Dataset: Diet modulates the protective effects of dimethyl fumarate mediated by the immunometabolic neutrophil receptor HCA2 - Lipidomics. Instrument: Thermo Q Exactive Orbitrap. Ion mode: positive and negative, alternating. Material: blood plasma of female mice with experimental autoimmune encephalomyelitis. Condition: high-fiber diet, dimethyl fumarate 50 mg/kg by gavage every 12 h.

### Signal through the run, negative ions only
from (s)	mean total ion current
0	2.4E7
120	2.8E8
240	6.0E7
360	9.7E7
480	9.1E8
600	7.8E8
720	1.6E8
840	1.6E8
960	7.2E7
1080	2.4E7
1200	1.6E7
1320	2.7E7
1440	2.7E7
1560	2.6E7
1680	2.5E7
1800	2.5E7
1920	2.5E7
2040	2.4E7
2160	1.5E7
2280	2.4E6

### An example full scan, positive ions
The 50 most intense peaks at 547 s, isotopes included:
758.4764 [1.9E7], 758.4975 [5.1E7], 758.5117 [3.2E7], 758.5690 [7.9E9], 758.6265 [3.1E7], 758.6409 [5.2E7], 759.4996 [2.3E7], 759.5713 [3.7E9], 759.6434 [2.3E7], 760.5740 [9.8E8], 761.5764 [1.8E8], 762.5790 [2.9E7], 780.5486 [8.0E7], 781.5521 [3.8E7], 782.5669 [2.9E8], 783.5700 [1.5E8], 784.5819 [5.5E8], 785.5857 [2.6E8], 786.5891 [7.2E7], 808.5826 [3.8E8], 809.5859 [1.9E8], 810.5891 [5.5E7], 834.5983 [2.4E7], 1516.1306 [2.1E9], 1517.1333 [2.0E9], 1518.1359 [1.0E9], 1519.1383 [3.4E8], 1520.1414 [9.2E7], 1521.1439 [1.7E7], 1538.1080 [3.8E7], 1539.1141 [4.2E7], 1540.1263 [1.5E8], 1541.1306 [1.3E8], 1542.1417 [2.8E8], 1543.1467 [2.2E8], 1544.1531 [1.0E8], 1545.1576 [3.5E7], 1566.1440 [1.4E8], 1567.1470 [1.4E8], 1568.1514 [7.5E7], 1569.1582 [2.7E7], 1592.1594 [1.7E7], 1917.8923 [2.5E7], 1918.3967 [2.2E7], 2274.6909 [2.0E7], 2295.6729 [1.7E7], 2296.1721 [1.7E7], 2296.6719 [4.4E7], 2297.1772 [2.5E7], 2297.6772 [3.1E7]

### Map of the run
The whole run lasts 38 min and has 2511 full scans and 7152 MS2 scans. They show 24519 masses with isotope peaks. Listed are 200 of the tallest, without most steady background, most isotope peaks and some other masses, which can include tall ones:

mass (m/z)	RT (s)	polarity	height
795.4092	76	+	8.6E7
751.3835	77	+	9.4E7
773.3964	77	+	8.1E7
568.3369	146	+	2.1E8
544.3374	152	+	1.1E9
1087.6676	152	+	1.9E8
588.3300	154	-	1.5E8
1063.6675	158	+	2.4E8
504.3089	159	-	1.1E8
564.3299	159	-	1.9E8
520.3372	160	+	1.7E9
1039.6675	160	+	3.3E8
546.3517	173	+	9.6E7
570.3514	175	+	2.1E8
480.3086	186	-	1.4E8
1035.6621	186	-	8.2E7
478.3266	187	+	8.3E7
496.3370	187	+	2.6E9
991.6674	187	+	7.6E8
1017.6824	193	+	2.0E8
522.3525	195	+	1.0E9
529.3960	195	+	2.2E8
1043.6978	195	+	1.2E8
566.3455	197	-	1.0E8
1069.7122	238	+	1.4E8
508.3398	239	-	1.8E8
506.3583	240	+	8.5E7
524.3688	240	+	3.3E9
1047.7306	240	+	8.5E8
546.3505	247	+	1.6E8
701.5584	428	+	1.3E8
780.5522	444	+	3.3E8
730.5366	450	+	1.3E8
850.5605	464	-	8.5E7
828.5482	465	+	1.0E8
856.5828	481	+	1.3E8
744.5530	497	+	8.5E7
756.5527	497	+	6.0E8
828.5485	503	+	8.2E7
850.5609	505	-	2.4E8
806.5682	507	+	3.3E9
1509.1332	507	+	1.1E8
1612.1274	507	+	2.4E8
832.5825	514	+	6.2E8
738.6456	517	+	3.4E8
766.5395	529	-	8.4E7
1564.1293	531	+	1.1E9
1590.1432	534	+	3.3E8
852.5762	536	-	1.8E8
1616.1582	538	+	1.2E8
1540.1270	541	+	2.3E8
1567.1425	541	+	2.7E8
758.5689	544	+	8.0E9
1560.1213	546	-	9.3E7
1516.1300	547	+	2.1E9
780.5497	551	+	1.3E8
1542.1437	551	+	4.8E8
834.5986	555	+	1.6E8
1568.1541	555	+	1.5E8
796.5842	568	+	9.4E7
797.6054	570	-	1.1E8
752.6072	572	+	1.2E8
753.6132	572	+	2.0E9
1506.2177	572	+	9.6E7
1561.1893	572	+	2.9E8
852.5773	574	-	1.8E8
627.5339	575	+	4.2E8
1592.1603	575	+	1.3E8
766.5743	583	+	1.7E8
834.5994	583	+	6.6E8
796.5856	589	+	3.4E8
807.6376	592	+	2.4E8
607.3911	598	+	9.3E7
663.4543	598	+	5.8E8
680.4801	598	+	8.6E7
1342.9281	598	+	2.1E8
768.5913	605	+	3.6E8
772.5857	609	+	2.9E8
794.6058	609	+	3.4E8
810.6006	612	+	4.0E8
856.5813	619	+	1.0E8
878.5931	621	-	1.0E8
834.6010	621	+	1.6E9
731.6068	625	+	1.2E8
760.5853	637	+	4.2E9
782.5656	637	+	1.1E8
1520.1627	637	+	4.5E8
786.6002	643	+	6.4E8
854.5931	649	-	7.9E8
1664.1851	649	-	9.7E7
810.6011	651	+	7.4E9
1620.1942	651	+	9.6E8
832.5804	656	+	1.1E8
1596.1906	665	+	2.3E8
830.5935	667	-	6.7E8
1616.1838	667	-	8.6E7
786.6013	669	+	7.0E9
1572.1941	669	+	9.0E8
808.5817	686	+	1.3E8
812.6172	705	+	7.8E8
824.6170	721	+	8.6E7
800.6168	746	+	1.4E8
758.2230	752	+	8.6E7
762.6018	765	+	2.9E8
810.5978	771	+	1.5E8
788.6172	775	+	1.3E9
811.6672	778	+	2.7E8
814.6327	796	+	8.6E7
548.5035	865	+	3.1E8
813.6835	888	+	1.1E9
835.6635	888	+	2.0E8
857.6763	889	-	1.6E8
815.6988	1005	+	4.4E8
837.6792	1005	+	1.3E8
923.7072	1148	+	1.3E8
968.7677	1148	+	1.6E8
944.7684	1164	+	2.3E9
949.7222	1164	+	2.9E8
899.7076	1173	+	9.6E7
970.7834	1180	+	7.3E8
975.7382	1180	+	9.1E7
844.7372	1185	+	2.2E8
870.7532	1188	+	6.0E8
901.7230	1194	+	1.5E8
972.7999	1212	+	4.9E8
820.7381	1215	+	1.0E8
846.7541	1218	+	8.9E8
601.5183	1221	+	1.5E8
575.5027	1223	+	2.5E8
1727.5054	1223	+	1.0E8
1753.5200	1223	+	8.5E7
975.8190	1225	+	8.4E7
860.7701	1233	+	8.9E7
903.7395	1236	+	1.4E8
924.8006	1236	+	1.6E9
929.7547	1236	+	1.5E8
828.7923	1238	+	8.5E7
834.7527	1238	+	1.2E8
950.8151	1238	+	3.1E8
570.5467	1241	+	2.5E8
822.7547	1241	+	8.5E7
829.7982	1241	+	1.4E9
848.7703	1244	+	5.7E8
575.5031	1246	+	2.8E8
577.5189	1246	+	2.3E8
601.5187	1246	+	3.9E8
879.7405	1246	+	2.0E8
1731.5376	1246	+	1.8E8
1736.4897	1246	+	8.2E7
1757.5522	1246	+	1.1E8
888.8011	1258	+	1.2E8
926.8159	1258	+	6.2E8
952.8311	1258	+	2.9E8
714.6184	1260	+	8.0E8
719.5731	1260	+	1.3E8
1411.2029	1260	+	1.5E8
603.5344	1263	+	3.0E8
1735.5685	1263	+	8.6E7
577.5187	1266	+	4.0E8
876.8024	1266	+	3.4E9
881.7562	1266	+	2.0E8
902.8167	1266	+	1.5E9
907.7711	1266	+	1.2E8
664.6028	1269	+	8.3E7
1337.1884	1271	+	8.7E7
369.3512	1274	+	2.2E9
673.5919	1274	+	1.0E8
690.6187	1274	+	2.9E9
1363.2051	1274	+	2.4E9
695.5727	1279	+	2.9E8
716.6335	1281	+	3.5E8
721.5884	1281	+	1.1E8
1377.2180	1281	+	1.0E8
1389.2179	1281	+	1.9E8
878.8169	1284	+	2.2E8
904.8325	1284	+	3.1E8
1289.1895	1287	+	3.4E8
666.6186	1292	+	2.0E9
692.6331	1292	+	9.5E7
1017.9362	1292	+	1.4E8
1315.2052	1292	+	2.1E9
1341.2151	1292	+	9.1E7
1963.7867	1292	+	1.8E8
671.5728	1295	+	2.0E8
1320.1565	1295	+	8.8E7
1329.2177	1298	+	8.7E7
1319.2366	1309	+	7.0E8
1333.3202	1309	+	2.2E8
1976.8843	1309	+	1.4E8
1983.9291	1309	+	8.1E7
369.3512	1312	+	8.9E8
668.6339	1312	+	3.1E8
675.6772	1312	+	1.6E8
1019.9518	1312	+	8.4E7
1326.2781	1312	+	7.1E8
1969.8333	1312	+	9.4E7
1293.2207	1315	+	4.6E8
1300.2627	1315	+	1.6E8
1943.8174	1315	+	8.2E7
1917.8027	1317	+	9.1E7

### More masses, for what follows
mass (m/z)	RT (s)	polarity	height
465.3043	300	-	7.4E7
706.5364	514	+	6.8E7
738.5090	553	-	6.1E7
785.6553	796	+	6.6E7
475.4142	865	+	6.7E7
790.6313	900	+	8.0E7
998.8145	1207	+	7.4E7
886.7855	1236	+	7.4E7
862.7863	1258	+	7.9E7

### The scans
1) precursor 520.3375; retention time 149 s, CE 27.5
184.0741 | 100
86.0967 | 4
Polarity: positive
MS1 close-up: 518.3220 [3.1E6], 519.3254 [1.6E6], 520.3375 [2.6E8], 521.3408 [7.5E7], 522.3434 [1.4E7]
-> Probably LPC 18:2, C26H50NO7P, as [M+H]+. Estimated probability 0.84.

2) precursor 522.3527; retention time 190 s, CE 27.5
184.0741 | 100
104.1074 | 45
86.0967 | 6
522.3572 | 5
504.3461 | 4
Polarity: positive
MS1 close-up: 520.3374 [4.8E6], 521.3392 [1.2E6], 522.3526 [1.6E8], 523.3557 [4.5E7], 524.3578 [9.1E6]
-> Peaks explained: 504.3461 C26H51NO6P+, 184.0741 C5H15NO4P+, 104.1074 C5H14NO+, 86.0967 C5H12N+. lysophosphatidylcholine; LPC 18:1; C26H52NO7P; [M+H]+.

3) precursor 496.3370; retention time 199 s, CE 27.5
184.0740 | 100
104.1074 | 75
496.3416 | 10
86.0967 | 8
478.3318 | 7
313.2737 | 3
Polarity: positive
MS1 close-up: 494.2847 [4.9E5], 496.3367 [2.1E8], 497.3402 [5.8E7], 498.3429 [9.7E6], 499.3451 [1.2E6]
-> Fragments: 184.0740 C5H15NO4P+, 104.1074 C5H14NO+. Fragments are those of a lysophosphatidylcholine. Mass fits LPC 16:0, C24H50NO7P, as [M+H]+.

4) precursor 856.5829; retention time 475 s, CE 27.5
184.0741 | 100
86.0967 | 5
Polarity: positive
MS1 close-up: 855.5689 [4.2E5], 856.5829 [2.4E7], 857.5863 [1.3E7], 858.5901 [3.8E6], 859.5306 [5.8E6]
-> Fragment formulas: 184.0741 C5H15NO4P+, 86.0967 C5H12N+. Lipid PC 42:9 (C50H82NO8P, [M+H]+); chains and positions are not fixed. Estimated probability 0.97.

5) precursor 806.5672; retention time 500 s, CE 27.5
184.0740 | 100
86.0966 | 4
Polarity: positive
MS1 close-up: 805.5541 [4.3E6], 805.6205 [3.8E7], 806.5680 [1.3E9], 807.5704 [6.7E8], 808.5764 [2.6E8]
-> Assigned ions: 184.0740 C5H15NO4P+, 86.0966 C5H12N+. Lipid PC 38:6 (C46H80NO8P, [M+H]+); chains and positions are not fixed. Estimated probability 0.96.

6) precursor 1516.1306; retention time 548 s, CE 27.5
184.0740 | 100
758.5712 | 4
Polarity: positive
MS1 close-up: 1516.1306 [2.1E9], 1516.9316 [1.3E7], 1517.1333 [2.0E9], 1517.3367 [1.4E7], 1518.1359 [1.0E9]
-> Lipid PC 34:2 (C42H80NO8P, [2M+H]+); chains and positions are not fixed. Another ion of the same compound would help confirm this. Estimated probability 0.90.

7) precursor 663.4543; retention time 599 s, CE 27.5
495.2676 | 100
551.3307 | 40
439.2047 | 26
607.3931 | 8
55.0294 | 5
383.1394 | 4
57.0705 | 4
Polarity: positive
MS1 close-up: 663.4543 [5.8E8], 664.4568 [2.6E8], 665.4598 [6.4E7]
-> Assigned ions: 551.3307 C34H48O4P+, 495.2676 C30H40O4P+. Tris(2,4-di-tert-butylphenyl)phosphate, C42H63O4P, [M+H]+, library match (level 2). SMILES CC(C)(C)c1ccc(OP(=O)(Oc2ccc(C(C)(C)C)cc2C(C)(C)C)Oc2ccc(C(C)(C)C)cc2C(C)(C)C)c(C(C)(C)C)c1. Compound class: Organic acids and derivatives > Organic phosphoric acids and derivatives.

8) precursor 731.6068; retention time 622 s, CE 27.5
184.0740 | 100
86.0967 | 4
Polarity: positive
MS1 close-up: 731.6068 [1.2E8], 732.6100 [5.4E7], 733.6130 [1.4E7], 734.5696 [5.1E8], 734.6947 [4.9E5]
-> sphingomyelin; SM 36:1;O2; C41H83N2O6P; [M+H]+.

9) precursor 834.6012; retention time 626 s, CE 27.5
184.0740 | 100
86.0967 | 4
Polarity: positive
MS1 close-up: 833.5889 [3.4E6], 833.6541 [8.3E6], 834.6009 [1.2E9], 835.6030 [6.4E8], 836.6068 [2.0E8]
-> Peaks explained: 184.0740 C5H15NO4P+, 86.0967 C5H12N+. PC 40:6, C48H84NO8P, [M+H]+; phosphatidylcholine by its class-specific fragments.

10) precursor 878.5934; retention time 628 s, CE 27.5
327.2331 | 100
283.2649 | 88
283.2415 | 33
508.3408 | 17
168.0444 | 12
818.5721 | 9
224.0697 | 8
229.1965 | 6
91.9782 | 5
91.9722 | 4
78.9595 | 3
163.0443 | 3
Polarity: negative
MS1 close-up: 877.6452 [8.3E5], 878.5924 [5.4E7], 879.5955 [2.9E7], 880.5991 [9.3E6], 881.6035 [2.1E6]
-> Fragments: 818.5721 C47H81NO8P-, 283.2649 C18H35O2-, 168.0444 C4H11NO4P-. [M+HCOO]- of PC 18:0_22:6, C48H84NO8P (rule-based lipid annotation).

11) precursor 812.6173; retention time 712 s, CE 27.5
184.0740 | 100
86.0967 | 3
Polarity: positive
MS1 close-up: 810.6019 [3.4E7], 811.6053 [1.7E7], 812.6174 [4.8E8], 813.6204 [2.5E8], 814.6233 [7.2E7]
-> Lipid PC 38:3 (C46H86NO8P, [M+H]+); chains and positions are not fixed. Estimated probability 0.97.

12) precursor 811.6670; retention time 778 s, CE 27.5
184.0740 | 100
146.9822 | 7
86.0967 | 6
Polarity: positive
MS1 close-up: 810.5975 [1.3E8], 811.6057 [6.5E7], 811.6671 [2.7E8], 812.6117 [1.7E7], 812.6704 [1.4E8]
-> Assigned ions: 184.0740 C5H15NO4P+, 86.0967 C5H12N+. Lipid SM 42:3;O2 (C47H91N2O6P, [M+H]+); chains and positions are not fixed. Estimated probability 0.99.

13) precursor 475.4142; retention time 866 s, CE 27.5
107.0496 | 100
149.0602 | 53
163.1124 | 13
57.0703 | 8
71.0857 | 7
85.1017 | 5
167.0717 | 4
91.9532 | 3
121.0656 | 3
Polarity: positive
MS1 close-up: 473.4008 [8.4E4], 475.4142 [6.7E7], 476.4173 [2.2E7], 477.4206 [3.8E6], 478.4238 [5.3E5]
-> Peaks explained: 163.1124 C11H15O+, 149.0602 C9H9O2+, 107.0496 C7H7O+, 57.0703 C4H9+. Likely octadecyl 3-(3-tert-butyl-4-hydroxyphenyl)propanoate, CCCCCCCCCCCCCCCCCCOC(=O)CCc1ccc(O)c(C(C)(C)C)c1 or a close isomer (C31H54O3, [M+H]+). Estimated probability 0.71. Likely class: Fatty Acyls.

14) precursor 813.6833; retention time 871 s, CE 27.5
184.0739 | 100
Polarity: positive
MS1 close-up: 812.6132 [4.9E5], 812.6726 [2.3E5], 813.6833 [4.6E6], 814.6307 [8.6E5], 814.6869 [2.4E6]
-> sphingomyelin; SM 42:2;O2; C47H93N2O6P; [M+H]+.

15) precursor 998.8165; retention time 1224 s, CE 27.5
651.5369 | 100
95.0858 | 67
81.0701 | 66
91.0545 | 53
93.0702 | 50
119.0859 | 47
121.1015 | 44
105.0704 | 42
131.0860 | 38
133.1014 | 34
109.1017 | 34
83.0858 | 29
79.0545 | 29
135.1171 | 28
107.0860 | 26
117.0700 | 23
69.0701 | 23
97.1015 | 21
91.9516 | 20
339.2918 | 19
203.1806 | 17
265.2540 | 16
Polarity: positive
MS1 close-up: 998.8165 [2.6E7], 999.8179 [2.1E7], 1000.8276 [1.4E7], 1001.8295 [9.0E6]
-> Fragment formulas: 651.5369 C43H71O4+, 119.0859 C9H11+, 95.0858 C7H11+, 93.0702 C7H9+, 91.0545 C7H7+, 81.0701 C6H9+. triacylglycerol; TG 62:11; C65H104O6; [M+NH4]+.

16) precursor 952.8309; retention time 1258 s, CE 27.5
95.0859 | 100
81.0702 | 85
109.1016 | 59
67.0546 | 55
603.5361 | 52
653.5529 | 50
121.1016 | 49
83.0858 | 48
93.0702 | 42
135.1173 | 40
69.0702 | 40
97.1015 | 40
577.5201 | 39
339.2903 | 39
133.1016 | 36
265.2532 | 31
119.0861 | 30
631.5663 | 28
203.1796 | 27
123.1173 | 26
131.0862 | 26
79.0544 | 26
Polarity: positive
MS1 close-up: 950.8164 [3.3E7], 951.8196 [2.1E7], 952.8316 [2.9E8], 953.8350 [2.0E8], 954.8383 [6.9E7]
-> Assigned product ions: 95.0859 C7H11+, 81.0702 C6H9+. triacylglycerol; TG 58:6; C61H106O6; [M+NH4]+.

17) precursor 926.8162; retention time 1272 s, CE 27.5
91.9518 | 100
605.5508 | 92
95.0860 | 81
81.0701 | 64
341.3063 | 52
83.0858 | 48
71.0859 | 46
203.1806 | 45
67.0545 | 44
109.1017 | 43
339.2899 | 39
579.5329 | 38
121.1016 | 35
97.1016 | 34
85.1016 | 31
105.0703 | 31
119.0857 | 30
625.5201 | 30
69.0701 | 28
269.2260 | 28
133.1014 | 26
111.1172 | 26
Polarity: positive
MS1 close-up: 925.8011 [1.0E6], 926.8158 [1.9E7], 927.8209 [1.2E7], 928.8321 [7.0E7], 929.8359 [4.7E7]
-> Assigned product ions: 605.5508 C39H73O4+, 341.3063 C21H41O3+, 95.0860 C7H11+, 81.0701 C6H9+. Level 3: TG 56:5 | C59H104O6 | [M+NH4]+.

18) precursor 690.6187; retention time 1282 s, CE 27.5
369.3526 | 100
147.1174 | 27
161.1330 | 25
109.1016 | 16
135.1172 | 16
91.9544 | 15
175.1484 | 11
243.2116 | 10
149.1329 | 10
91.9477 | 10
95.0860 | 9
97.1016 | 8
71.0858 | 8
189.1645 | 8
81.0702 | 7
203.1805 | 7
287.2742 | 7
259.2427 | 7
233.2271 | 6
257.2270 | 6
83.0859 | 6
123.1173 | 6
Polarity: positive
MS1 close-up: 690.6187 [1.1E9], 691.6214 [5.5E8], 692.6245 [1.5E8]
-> Fragments: 369.3526 C27H45+, 147.1174 C11H15+. Fragments are those of a cholesteryl ester. Mass fits CE 20:4, C47H76O2, as [M+NH4]+.

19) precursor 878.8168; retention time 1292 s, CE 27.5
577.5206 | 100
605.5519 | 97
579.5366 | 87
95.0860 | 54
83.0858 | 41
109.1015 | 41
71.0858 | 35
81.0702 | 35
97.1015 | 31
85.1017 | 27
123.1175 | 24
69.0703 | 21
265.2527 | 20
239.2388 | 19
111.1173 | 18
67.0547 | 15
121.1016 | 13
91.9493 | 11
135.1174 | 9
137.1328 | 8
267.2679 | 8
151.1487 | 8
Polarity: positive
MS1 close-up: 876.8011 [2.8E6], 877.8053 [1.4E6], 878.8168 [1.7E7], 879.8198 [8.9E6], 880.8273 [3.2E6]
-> Assigned ions: 605.5519 C39H73O4+, 577.5206 C37H69O4+. Level 3: TG 52:1 | C55H104O6 | [M+NH4]+. Only the total of carbons and double bonds is known.

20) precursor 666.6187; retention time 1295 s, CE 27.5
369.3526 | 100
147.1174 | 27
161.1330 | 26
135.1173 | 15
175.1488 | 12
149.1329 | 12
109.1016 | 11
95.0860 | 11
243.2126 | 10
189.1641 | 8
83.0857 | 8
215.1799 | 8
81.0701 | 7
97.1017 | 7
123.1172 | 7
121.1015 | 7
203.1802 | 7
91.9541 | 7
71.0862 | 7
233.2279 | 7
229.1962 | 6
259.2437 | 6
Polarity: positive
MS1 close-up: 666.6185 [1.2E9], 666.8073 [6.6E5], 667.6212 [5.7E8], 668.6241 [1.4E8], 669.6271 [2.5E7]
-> Fragment formulas: 369.3526 C27H45+, 161.1330 C12H17+, 147.1174 C11H15+. CE 18:2, C45H76O2, [M+NH4]+; cholesteryl ester by its class-specific fragments.

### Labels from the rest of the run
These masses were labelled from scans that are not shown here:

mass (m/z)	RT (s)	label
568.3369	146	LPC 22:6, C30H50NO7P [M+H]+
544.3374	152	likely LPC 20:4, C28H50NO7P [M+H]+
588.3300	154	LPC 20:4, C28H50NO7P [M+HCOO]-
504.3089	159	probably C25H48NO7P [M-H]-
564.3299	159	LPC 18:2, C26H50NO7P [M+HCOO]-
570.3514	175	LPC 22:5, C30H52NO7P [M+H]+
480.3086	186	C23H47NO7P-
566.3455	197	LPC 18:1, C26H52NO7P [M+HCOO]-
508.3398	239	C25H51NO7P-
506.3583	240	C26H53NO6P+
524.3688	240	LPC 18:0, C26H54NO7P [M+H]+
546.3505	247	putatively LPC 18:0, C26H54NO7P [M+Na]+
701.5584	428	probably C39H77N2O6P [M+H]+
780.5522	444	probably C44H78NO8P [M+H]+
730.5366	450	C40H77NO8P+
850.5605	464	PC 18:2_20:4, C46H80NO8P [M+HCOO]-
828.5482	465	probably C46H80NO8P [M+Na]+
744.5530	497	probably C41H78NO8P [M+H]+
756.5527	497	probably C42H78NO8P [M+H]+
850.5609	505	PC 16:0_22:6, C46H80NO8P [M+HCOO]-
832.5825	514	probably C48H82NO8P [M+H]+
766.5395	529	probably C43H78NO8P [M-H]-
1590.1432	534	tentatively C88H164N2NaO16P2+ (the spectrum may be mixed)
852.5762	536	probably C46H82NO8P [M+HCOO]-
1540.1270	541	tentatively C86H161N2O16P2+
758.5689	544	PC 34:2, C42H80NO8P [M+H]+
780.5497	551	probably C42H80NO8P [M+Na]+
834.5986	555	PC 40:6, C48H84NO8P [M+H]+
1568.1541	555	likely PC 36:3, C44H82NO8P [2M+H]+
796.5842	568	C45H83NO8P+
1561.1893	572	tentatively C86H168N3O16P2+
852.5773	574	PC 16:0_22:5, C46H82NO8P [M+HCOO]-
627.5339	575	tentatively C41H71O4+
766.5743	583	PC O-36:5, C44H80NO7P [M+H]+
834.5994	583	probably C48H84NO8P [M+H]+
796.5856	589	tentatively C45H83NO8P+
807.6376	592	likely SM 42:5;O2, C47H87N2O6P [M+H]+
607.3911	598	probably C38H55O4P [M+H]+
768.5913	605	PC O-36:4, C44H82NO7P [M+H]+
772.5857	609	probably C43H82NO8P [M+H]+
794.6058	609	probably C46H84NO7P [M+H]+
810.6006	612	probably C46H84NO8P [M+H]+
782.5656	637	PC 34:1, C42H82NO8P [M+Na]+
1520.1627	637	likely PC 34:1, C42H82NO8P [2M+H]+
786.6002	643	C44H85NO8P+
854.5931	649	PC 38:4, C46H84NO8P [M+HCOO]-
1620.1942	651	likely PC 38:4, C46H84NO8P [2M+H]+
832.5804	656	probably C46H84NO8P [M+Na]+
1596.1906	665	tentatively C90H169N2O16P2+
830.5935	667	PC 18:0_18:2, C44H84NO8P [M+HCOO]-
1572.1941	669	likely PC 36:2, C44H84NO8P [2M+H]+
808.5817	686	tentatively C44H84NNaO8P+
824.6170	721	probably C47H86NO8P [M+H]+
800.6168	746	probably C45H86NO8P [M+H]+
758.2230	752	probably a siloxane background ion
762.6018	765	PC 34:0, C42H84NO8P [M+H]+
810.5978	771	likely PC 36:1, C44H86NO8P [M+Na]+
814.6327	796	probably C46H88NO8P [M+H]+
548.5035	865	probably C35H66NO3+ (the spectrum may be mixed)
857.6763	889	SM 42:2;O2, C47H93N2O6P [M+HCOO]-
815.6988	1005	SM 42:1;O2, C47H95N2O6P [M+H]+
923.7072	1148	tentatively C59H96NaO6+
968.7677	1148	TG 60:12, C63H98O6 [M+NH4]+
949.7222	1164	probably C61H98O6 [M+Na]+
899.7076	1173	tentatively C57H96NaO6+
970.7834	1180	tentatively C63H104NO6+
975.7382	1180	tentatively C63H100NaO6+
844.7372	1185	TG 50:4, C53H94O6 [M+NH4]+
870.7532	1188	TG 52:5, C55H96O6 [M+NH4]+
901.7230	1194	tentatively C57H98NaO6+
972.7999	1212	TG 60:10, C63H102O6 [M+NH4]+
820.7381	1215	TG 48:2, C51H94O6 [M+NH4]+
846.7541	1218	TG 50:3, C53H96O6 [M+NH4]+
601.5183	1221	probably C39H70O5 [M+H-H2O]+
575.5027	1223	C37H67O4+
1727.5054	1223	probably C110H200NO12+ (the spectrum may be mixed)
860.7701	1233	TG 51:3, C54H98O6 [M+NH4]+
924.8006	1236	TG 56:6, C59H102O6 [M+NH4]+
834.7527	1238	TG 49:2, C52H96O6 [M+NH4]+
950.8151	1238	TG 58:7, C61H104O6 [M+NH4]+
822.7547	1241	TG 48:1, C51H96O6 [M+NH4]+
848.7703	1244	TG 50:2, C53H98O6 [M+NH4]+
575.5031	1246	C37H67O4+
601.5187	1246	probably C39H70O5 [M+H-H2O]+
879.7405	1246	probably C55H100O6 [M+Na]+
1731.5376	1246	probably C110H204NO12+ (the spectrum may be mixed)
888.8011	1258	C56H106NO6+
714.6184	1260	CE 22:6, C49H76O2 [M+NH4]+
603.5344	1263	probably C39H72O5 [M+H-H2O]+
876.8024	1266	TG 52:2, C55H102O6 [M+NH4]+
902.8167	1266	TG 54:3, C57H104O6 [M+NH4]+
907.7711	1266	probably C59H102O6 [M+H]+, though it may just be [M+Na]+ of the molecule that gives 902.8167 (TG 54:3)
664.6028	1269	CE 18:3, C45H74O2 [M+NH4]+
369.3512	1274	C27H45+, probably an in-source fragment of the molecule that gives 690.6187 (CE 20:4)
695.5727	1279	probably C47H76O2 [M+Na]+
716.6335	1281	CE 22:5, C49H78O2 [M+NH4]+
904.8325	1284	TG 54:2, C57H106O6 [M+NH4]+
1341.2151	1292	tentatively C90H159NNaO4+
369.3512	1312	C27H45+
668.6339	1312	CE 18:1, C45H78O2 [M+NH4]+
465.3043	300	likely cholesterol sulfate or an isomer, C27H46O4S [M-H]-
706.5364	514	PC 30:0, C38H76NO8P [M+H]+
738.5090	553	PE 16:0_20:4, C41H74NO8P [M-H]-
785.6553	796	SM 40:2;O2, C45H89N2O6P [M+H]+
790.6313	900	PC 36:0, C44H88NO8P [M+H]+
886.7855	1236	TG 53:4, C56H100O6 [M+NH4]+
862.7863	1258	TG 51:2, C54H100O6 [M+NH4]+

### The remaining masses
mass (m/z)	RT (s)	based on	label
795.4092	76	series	likely an ethoxylated polymer, in a series 44.026 Da apart in neutral mass
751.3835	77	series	likely an ethoxylated polymer, in a series 44.026 Da apart in neutral mass
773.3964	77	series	likely an ethoxylated polymer, in a series 44.026 Da apart in neutral mass
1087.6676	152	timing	probably [2M+H]+ of the molecule that gives 544.3374 (likely LPC 20:4)
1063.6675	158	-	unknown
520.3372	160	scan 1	likely LPC 18:2, C26H50NO7P [M+H]+
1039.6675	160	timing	probably [2M+H]+ of the molecule that gives 520.3372 (likely LPC 18:2)
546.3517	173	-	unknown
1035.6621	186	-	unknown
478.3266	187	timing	probably [M+H-H2O]+ of the molecule that gives 496.3370 (LPC 16:0)
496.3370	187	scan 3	LPC 16:0, C24H50NO7P [M+H]+
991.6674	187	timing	probably [2M+H]+ of the molecule that gives 496.3370 (LPC 16:0)
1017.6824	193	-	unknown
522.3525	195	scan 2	LPC 18:1, C26H52NO7P [M+H]+
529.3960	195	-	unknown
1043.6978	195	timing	probably [2M+H]+ of the molecule that gives 522.3525 (LPC 18:1)
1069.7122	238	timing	probably [2M+Na]+ of the molecule that gives 524.3688 (LPC 18:0)
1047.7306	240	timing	probably [2M+H]+ of the molecule that gives 524.3688 (LPC 18:0)
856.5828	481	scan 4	PC 42:9, C50H82NO8P [M+H]+
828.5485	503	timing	probably [M+Na]+ of the molecule that gives 806.5682 (PC 38:6)
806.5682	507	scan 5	PC 38:6, C46H80NO8P [M+H]+
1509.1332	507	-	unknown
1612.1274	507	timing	probably [2M+H]+ of the molecule that gives 806.5682 (PC 38:6)
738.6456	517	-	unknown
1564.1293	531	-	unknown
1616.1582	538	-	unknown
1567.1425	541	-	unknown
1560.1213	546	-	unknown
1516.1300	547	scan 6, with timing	probably [2M+H]+ of the molecule that gives 758.5689 (PC 34:2)
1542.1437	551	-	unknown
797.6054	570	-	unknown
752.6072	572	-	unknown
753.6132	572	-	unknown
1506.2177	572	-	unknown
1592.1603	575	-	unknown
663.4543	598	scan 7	putatively Tris(2,4-di-tert-butylphenyl)phosphate, C42H63O4P [M+H]+, usually a lab contaminant
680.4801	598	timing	probably [M+NH4]+ of the molecule that gives 663.4543 (putatively Tris(2,4-di-tert-butylphenyl)phosphate), usually a lab contaminant
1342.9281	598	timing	probably [2M+NH4]+ of the molecule that gives 663.4543 (putatively Tris(2,4-di-tert-butylphenyl)phosphate), usually a lab contaminant
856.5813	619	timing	probably [M+Na]+ of the molecule that gives 834.6010 (PC 40:6)
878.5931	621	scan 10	PC 18:0_22:6, C48H84NO8P [M+HCOO]-
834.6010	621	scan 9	PC 40:6, C48H84NO8P [M+H]+
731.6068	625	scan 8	SM 36:1;O2, C41H83N2O6P [M+H]+
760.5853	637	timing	probably [M+H]+ of the molecule that gives 782.5656 (PC 34:1)
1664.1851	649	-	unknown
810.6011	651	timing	probably [M+H]+ of the molecule that gives 1620.1942 (likely PC 38:4)
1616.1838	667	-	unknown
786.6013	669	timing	probably [M+H]+ of the molecule that gives 1572.1941 (likely PC 36:2)
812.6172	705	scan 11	PC 38:3, C46H86NO8P [M+H]+
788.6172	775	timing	probably [M+H]+ of the molecule that gives 810.5978 (likely PC 36:1)
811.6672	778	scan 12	SM 42:3;O2, C47H91N2O6P [M+H]+
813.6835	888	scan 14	SM 42:2;O2, C47H93N2O6P [M+H]+
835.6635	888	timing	probably [M+Na]+ of the molecule that gives 813.6835 (SM 42:2;O2)
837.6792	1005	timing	probably [M+Na]+ of the molecule that gives 815.6988 (SM 42:1;O2)
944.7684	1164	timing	probably [M+NH4]+ of the molecule that gives 949.7222 (C61H98O6)
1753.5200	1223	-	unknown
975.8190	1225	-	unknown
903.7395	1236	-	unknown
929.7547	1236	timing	probably [M+Na]+ of the molecule that gives 924.8006 (TG 56:6)
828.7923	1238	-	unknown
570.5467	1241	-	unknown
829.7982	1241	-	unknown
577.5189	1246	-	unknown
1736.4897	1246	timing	probably [2M+Na]+ of the molecule that gives 879.7405 (C55H100O6)
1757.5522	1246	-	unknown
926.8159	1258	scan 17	TG 56:5, C59H104O6 [M+NH4]+
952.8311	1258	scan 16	TG 58:6, C61H106O6 [M+NH4]+
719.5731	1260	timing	probably [M+Na]+ of the molecule that gives 714.6184 (CE 22:6)
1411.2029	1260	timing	probably [2M+NH4]+ of the molecule that gives 714.6184 (CE 22:6)
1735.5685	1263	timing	probably [2M+NH4]+ of the molecule that gives 876.8024 (TG 52:2)
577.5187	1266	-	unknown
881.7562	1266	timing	probably [M+Na]+ of the molecule that gives 876.8024 (TG 52:2)
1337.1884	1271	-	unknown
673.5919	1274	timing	probably [M+H]+ of the molecule that gives 690.6187 (CE 20:4)
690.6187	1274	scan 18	CE 20:4, C47H76O2 [M+NH4]+
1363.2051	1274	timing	probably [2M+NH4]+ of the molecule that gives 690.6187 (CE 20:4)
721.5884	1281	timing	probably [M+Na]+ of the molecule that gives 716.6335 (CE 22:5)
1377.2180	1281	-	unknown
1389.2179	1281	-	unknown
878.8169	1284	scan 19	TG 52:1, C55H104O6 [M+NH4]+
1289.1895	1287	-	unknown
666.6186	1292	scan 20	CE 18:2, C45H76O2 [M+NH4]+
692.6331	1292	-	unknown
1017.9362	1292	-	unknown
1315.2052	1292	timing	probably [2M+NH4]+ of the molecule that gives 666.6186 (CE 18:2)
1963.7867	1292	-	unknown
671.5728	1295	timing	probably [M+Na]+ of the molecule that gives 666.6186 (CE 18:2)
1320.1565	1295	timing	probably [2M+Na]+ of the molecule that gives 666.6186 (CE 18:2)
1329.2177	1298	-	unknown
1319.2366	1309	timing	probably [2M+NH4]+ of the molecule that gives 668.6339 (CE 18:1)
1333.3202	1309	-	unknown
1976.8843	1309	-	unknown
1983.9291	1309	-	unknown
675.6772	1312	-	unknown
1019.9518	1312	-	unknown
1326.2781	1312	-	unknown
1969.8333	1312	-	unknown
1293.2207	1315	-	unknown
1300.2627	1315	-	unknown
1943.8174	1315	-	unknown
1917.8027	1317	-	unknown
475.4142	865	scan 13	likely octadecyl 3-(3-tert-butyl-4-hydroxyphenyl)propanoate or an isomer, C31H54O3 [M+H]+, usually a lab contaminant
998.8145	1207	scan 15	TG 62:11, C65H104O6 [M+NH4]+

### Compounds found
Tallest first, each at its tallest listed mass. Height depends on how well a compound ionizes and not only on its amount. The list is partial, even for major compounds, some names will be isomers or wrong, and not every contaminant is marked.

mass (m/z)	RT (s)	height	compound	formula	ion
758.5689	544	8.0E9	PC 34:2	C42H80NO8P	[M+H]+
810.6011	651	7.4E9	likely PC 38:4	C46H84NO8P	probably [M+H]+
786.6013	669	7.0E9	likely PC 36:2	C44H84NO8P	probably [M+H]+
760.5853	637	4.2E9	PC 34:1	C42H82NO8P	probably [M+H]+
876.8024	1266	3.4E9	TG 52:2	C55H102O6	[M+NH4]+
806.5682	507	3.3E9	PC 38:6	C46H80NO8P	[M+H]+
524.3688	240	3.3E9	LPC 18:0	C26H54NO7P	[M+H]+
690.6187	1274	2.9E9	CE 20:4	C47H76O2	[M+NH4]+
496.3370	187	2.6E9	LPC 16:0	C24H50NO7P	[M+H]+
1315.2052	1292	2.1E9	CE 18:2	C45H76O2	probably [2M+NH4]+
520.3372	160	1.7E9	likely LPC 18:2	C26H50NO7P	[M+H]+
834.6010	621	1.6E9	PC 40:6	C48H84NO8P	[M+H]+
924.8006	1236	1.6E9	TG 56:6	C59H102O6	[M+NH4]+
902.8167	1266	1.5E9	TG 54:3	C57H104O6	[M+NH4]+
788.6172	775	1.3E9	likely PC 36:1	C44H86NO8P	probably [M+H]+
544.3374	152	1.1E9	likely LPC 20:4	C28H50NO7P	[M+H]+
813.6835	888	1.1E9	SM 42:2;O2	C47H93N2O6P	[M+H]+
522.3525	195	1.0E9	LPC 18:1	C26H52NO7P	[M+H]+
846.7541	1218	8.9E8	TG 50:3	C53H96O6	[M+NH4]+
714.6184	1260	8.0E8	CE 22:6	C49H76O2	[M+NH4]+
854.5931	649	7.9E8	PC 38:4	C46H84NO8P	[M+HCOO]-
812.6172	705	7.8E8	PC 38:3	C46H86NO8P	[M+H]+
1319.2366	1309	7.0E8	CE 18:1	C45H78O2	probably [2M+NH4]+
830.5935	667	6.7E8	PC 18:0_18:2	C44H84NO8P	[M+HCOO]-
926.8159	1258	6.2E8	TG 56:5	C59H104O6	[M+NH4]+
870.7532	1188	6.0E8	TG 52:5	C55H96O6	[M+NH4]+
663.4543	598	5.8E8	putatively Tris(2,4-di-tert-butylphenyl)phosphate, usually a lab contaminant	C42H63O4P	[M+H]+
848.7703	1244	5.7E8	TG 50:2	C53H98O6	[M+NH4]+
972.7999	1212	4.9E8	TG 60:10	C63H102O6	[M+NH4]+
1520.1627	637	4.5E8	likely PC 34:1	C42H82NO8P	[2M+H]+
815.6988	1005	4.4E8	SM 42:1;O2	C47H95N2O6P	[M+H]+
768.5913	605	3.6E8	PC O-36:4	C44H82NO7P	[M+H]+
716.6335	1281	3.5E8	CE 22:5	C49H78O2	[M+NH4]+
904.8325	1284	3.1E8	TG 54:2	C57H106O6	[M+NH4]+
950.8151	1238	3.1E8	TG 58:7	C61H104O6	[M+NH4]+
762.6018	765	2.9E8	PC 34:0	C42H84NO8P	[M+H]+
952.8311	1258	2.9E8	TG 58:6	C61H106O6	[M+NH4]+
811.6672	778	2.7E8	SM 42:3;O2	C47H91N2O6P	[M+H]+
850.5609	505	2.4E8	PC 16:0_22:6	C46H80NO8P	[M+HCOO]-
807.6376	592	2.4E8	likely SM 42:5;O2	C47H87N2O6P	[M+H]+
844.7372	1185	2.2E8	TG 50:4	C53H94O6	[M+NH4]+
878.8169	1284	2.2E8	TG 52:1	C55H104O6	[M+NH4]+
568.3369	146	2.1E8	LPC 22:6	C30H50NO7P	[M+H]+
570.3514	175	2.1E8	LPC 22:5	C30H52NO7P	[M+H]+
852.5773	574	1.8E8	PC 16:0_22:5	C46H82NO8P	[M+HCOO]-
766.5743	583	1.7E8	PC O-36:5	C44H80NO7P	[M+H]+
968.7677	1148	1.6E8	TG 60:12	C63H98O6	[M+NH4]+
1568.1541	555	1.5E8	likely PC 36:3	C44H82NO8P	[2M+H]+
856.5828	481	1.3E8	PC 42:9	C50H82NO8P	[M+H]+
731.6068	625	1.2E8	SM 36:1;O2	C41H83N2O6P	[M+H]+
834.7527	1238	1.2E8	TG 49:2	C52H96O6	[M+NH4]+
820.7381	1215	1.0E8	TG 48:2	C51H94O6	[M+NH4]+
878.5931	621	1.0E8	PC 18:0_22:6	C48H84NO8P	[M+HCOO]-
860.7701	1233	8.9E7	TG 51:3	C54H98O6	[M+NH4]+
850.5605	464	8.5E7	PC 18:2_20:4	C46H80NO8P	[M+HCOO]-
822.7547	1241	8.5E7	TG 48:1	C51H96O6	[M+NH4]+
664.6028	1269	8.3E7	CE 18:3	C45H74O2	[M+NH4]+
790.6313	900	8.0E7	PC 36:0	C44H88NO8P	[M+H]+
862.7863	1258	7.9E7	TG 51:2	C54H100O6	[M+NH4]+
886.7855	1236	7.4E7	TG 53:4	C56H100O6	[M+NH4]+
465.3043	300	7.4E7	likely cholesterol sulfate or an isomer	C27H46O4S	[M-H]-
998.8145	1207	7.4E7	TG 62:11	C65H104O6	[M+NH4]+
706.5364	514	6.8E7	PC 30:0	C38H76NO8P	[M+H]+
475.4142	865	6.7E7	likely octadecyl 3-(3-tert-butyl-4-hydroxyphenyl)propanoate or an isomer, usually a lab contaminant	C31H54O3	[M+H]+
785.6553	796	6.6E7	SM 40:2;O2	C45H89N2O6P	[M+H]+
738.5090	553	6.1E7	PE 16:0_20:4	C41H74NO8P	[M-H]-